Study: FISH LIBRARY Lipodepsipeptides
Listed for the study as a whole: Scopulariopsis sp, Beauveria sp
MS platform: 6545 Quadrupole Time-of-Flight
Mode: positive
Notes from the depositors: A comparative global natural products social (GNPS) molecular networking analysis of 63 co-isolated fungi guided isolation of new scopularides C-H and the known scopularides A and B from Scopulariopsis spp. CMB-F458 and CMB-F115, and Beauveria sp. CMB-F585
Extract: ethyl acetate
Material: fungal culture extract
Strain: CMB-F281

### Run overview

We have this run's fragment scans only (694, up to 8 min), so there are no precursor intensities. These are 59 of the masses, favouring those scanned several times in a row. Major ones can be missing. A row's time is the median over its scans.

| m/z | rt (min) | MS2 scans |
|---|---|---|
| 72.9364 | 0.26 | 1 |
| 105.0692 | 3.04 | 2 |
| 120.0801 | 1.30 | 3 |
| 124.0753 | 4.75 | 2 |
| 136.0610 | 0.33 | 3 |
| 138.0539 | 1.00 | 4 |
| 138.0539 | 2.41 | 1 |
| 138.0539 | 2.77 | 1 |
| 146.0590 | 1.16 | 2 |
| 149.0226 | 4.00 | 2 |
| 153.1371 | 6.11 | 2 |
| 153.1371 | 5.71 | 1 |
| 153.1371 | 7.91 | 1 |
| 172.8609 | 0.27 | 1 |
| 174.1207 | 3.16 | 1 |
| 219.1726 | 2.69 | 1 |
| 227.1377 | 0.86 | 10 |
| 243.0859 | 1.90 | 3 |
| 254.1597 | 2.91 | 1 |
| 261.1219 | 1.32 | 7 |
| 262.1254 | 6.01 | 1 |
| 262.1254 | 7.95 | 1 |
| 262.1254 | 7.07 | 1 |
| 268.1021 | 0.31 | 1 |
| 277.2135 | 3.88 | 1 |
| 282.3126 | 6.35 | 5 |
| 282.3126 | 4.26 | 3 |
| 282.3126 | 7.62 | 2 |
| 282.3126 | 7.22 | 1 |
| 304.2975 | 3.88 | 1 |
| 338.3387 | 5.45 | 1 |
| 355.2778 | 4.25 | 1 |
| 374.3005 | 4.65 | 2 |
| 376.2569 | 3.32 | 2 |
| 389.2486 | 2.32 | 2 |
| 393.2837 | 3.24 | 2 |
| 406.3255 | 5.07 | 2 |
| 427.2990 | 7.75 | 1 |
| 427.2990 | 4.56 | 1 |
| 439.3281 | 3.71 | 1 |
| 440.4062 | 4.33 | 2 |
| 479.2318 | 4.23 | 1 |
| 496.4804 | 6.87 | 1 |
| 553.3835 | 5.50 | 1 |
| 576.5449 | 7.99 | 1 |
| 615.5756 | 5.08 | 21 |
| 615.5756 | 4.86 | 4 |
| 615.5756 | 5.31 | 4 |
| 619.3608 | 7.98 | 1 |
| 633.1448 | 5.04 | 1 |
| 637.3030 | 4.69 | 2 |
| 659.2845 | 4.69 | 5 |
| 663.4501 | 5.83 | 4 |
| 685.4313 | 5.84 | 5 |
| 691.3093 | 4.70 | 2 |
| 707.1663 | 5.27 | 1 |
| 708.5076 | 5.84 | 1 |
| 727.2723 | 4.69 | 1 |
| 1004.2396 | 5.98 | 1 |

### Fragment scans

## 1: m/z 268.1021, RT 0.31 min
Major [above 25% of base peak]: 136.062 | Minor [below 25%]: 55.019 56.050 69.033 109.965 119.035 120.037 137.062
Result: Tentative: Adenosine (C10H13N5O4, [M+H]+), Nc1ncnc2c1ncn2C1OC(CO)C(O)C1O, or a close isomer.
Peak assignments:
- 55.019 C3H3O+
- 69.033 C4H5O+
- 119.035 C5H3N4+
- 136.062 C5H6N5+

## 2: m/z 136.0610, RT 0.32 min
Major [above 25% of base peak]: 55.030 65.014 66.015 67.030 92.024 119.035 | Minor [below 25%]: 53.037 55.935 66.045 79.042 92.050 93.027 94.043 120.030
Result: Formula C5H5N5, ion [M+H]+. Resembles Adenine (Nc1ncnc2[nH]cnc12) but not peak for peak; possibly an isomer. Class: Organoheterocyclic compounds / Imidazopyrimidines.
Peak assignments:
- 55.030 C2H3N2+
- 65.014 C3HN2+
- 67.030 C3H3N2+
- 92.024 C4H2N3+
- 119.035 C5H3N4+

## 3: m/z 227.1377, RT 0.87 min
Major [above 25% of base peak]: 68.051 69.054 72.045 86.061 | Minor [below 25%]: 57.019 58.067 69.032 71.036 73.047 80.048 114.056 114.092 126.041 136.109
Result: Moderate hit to cyclo(L-Leu-L-4-Hyp), CC(C)CC1NC(=O)C2CC(O)CN2C1=O; C11H18N2O3 as [M+H]+. The formula is firmer than the structure.
Peak assignments:
- 58.067 C3H8N+
- 68.051 C4H6N+
- 72.045 C3H6NO+
- 80.048 C5H6N+
- 86.061 C4H8NO+
- 114.056 C5H8NO2+
- 114.092 C6H12NO+

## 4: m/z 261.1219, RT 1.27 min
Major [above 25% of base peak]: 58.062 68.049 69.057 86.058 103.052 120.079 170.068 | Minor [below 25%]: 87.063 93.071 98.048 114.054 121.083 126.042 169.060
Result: Ion C14H17N2O3+, likely [M+H]+ of C14H16N2O3; structure open. Estimated probability 0.98. Class: Carboxylic acids and derivatives.
Structure candidates for C14H16N2O3 [M+H]+, most likely first:
- cyclo(Phe-4-Hyp), O=C1C(Cc2ccccc2)N=C(O)C2CC(O)CN12 0.44
- cyclo(-L-Phe-D-6-Hyp), O=C1C(Cc2ccccc2)N=C(O)C2(O)CCCN12 0.21
- O=C1NC(Cc2ccccc2)C(=O)N2CCC(O)C12 0.07
- 3S-hydroxylcyclo(S-Pro-S-Phe), O=C1NC(Cc2ccccc2)C(=O)N2C(O)CCC12 0.06
- not listed 0.22
Peak assignments:
- 68.049 C4H6N+
- 86.058 C4H8NO+
- 93.071 C7H9+
- 103.052 C3H7N2O2+
- 114.054 C5H8NO2+
- 120.079 C8H10N+
- 169.060 C7H9N2O3+

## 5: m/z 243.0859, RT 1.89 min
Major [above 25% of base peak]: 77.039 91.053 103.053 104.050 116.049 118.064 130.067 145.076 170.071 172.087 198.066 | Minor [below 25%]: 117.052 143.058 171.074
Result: C12H10N4O2, seen as [M+H]+. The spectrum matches lumichrome, Cc1cc2nc3[nH]c(=O)[nH]c(=O)c3nc2cc1C (MSI level 2). Belongs to Pteridines and derivatives.
Peak assignments:
- 77.039 C6H5+ phenyl
- 91.053 C7H7+
- 103.053 C8H7+
- 104.050 C7H6N+
- 116.049 C8H6N+
- 118.064 C8H8N+
- 145.076 C9H9N2+
- 170.071 C10H8N3+
- 172.087 C10H10N3+
- 198.066 C11H8N3O+

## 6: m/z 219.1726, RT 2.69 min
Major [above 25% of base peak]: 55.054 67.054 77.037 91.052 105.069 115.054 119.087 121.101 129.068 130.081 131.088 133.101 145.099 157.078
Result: Ion C15H23O+, likely [M+H]+ of C15H22O; structure open. Much of the strong signal is not assigned to this ion.

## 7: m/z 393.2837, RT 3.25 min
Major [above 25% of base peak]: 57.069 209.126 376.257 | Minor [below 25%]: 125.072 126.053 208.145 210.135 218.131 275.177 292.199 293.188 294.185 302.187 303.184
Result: Tentatively CC(C)(C)C(=O)Nc1cc(NC(=O)C(C)(C)C)cc(NC(=O)C(C)(C)C)c1 (C21H33N3O3, [M+NH4]+). Estimated probability 0.70.
Structure candidates for C21H33N3O3 [M+NH4]+, most likely first:
- CC(C)(C)C(=O)Nc1cc(NC(=O)C(C)(C)C)cc(NC(=O)C(C)(C)C)c1 0.70
- CC(C)(C)C(=O)Nc1cccc(NC(=O)C(C)(C)C)c1NC(=O)C(C)(C)C 0.04
- not listed 0.26
Peak assignments:
- 57.069 C4H9+
- 125.072 C6H9N2O+
- 209.126 C11H17N2O2+
- 275.177 C16H23N2O2+
- 292.199 C16H26N3O2+
- 376.257 C21H34N3O3+

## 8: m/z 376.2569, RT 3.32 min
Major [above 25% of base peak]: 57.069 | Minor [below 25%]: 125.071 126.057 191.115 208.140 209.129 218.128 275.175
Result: Appears at about the same time as scan 7, and together they fit one molecule, C21H33N3O3, as [M+NH4]+ there and [M+H]+ here. [M+H]+ of C21H33N3O3, probably CC(C)(C)C(=O)Nc1cc(NC(=O)C(C)(C)C)cc(NC(=O)C(C)(C)C)c1. Estimated probability 0.73. Class: Benzene and substituted derivatives.
Structure candidates for C21H33N3O3 [M+H]+, most likely first:
- CC(C)(C)C(=O)Nc1cc(NC(=O)C(C)(C)C)cc(NC(=O)C(C)(C)C)c1 0.73
- not listed 0.27
Peak assignments:
- 57.069 C4H9+ (*C(C)(C)C)
- 125.071 C6H9N2O+
- 191.115 C11H15N2O+
- 209.129 C11H17N2O2+
- 218.128 C12H16N3O+
- 275.175 C16H23N2O2+ (*c1cc(NC(=O)C(C)(C)C)cc(NC(=O)C(C)(C)C)c1)

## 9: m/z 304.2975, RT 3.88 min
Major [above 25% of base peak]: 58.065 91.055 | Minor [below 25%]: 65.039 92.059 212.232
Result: Benzododecinium, CCCCCCCCCCCC[N+](C)(C)Cc1ccccc1 or a close isomer (C21H38N, [M]+). Estimated probability 0.95. Class: Benzene and substituted derivatives.
Peak assignments:
- 58.065 C3H8N+
- 65.039 C5H5+
- 91.055 C7H7+

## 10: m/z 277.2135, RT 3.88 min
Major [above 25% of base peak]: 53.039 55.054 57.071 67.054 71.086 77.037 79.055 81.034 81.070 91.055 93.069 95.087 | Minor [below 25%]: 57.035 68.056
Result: Ion C18H29O2+, likely [M+H]+ of C18H28O2; structure open. Estimated probability 0.83.
Peak assignments:
- 53.039 C4H5+
- 55.054 C4H7+
- 57.035 C3H5O+
- 57.071 C4H9+
- 67.054 C5H7+
- 71.086 C5H11+
- 77.037 C6H5+
- 79.055 C6H7+
- 81.034 C5H5O+
- 81.070 C6H9+
- 91.055 C7H7+
- 93.069 C7H9+
- 95.087 C7H11+

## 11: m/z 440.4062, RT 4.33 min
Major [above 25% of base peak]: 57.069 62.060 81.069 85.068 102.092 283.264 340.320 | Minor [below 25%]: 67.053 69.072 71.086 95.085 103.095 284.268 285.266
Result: Ion C27H54NO3+, likely [M+H]+ of C27H53NO3; structure open. Estimated probability 0.92.
Structure candidates for C27H53NO3 [M+H]+, most likely first:
- CCCCCCCCCCCCCCCC(=O)OCCN1C(C)(C)CC(O)CC1(C)C (in silico) 0.20
- not listed 0.80
Peak assignments:
- 57.069 C4H9+
- 62.060 C2H8NO+
- 67.053 C5H7+
- 71.086 C5H11+
- 81.069 C6H9+
- 95.085 C7H11+
- 102.092 C5H12NO+
- 283.264 C18H35O2+
- 340.320 C21H42NO2+

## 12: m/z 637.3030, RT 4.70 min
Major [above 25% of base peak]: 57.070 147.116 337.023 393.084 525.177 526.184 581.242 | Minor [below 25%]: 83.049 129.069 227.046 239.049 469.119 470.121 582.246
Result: Ion C33H51O8P2+, likely [M+H]+ of C33H50O8P2; structure open. Estimated probability 0.76.
Structure candidates for C33H50O8P2 [M+H]+, most likely first:
- CC(C)(C)c1ccc(OP2(=O)OCC3(CO2)COP(=O)(Oc2ccc(C(C)(C)C)cc2C(C)(C)C)OC3)c(C(C)(C)C)c1 0.48
- not listed 0.52
Peak assignments:
- 57.070 C4H9+
- 83.049 C5H7O+
- 129.069 C10H9+
- 147.116 C11H15+
- 227.046 C10H12O4P+
- 393.084 C15H23O8P2+
- 469.119 C21H27O8P2+
- 525.177 C25H35O8P2+
- 581.242 C29H43O8P2+

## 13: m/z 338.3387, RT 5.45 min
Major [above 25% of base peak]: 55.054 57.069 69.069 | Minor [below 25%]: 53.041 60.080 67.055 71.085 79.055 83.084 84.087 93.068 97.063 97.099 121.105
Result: Ion C22H44NO+, likely [M+H]+ of C22H43NO; structure open. Estimated probability 0.93.
Peak assignments:
- 55.054 C4H7+
- 57.069 C4H9+
- 60.080 C3H10N+
- 67.055 C5H7+
- 69.069 C5H9+
- 71.085 C5H11+
- 79.055 C6H7+
- 83.084 C6H11+
- 93.068 C7H9+
- 97.063 C6H9O+

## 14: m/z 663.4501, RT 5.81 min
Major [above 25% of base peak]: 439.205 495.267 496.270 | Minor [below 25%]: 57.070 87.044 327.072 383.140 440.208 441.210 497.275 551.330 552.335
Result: Formula C42H63O4P, ion [M+H]+. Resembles Tris(2,4-di-tert-butylphenyl)phosphate (CC(C)(C)c1ccc(OP(=O)(Oc2ccc(C(C)(C)C)cc2C(C)(C)C)Oc2ccc(C(C)(C)C)cc2C(C)(C)C)c(C(C)(C)C)c1) but not peak for peak; possibly an isomer.
Peak assignments:
- 383.140 C22H24O4P+
- 439.205 C26H32O4P+
- 495.267 C30H40O4P+
- 551.330 C34H48O4P+

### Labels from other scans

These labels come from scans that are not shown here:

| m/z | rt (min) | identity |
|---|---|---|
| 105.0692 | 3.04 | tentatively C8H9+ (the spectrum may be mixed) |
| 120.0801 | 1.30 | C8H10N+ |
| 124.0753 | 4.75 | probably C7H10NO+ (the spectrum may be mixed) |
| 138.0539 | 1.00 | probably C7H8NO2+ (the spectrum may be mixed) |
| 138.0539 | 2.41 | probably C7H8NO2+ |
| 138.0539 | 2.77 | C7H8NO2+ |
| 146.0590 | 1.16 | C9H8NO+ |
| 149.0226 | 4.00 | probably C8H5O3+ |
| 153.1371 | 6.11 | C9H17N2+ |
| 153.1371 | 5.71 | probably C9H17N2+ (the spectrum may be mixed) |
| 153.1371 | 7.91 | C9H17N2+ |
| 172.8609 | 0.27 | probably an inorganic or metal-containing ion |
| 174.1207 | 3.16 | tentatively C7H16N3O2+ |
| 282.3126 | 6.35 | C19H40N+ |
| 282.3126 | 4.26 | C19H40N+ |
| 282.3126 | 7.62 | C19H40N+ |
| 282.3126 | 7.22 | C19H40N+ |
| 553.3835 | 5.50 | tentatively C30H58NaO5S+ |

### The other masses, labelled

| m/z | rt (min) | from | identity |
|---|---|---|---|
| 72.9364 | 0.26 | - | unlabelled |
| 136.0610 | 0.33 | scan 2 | tentatively Adenine or an isomer, C5H5N5 [M+H]+ |
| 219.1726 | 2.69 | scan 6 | probably C15H22O [M+H]+ (the spectrum may be mixed) |
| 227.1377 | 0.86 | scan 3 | tentatively cyclo(L-Leu-L-4-Hyp) or an isomer, C11H18N2O3 [M+H]+ |
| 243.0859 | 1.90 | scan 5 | putatively lumichrome, C12H10N4O2 [M+H]+ |
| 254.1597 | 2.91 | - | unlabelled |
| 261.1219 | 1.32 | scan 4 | probably C14H16N2O3 [M+H]+ |
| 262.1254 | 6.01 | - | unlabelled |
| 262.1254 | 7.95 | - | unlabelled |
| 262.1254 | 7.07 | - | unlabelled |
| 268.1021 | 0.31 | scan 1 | tentatively Adenosine or an isomer, C10H13N5O4 [M+H]+ |
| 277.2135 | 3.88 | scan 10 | probably C18H28O2 [M+H]+ |
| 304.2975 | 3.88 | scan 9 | Benzododecinium or an isomer, C21H38N [M]+, usually a lab contaminant |
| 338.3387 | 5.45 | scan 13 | probably C22H43NO [M+H]+ |
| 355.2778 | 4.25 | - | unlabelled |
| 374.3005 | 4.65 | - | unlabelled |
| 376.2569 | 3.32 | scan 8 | likely CC(C)(C)C(=O)Nc1cc(NC(=O)C(C)(C)C)cc(NC(=O)C(C)(C)C)c1, C21H33N3O3 [M+H]+, usually a lab contaminant |
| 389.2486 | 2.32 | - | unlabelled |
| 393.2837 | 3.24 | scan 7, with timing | probably [M+NH4]+ of the molecule that gives 376.2569 (C21H33N3O3), usually a lab contaminant |
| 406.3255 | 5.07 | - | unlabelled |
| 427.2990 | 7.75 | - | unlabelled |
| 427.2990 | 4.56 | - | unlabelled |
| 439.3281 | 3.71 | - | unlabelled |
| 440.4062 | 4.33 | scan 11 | probably C27H53NO3 [M+H]+ |
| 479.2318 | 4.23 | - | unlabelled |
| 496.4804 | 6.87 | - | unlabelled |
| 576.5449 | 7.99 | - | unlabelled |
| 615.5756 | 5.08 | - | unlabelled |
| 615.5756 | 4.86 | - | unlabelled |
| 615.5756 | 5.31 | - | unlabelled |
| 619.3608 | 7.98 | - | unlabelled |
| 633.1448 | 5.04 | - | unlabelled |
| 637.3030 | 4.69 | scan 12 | probably C33H50O8P2 [M+H]+ |
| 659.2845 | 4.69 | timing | probably [M+Na]+ of the molecule that gives 637.3030 (C33H50O8P2) |
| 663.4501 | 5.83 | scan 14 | tentatively Tris(2,4-di-tert-butylphenyl)phosphate or an isomer, C42H63O4P [M+H]+, usually a lab contaminant |
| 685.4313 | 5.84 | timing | probably [M+Na]+ of the molecule that gives 663.4501 (tentatively Tris(2,4-di-tert-butylphenyl)phosphate or an isomer), usually a lab contaminant |
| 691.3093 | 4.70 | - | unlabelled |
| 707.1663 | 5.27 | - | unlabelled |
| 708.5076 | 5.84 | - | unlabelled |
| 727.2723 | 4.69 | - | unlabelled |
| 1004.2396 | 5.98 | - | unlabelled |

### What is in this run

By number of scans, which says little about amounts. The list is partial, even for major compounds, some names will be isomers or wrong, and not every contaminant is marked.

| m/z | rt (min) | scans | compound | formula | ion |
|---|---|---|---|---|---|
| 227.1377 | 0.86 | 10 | tentatively cyclo(L-Leu-L-4-Hyp) or an isomer | C11H18N2O3 | [M+H]+ |
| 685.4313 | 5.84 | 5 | tentatively Tris(2,4-di-tert-butylphenyl)phosphate or an isomer, usually a lab contaminant | C42H63O4P | probably [M+Na]+ |
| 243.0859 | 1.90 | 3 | putatively lumichrome | C12H10N4O2 | [M+H]+ |
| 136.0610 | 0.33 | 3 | tentatively Adenine or an isomer | C5H5N5 | [M+H]+ |
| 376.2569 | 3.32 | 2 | likely CC(C)(C)C(=O)Nc1cc(NC(=O)C(C)(C)C)cc(NC(=O)C(C)(C)C)c1, usually a lab contaminant | C21H33N3O3 | [M+H]+ |
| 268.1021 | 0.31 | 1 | tentatively Adenosine or an isomer | C10H13N5O4 | [M+H]+ |
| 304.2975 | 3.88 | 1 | Benzododecinium or an isomer, usually a lab contaminant | C21H38N | [M]+ |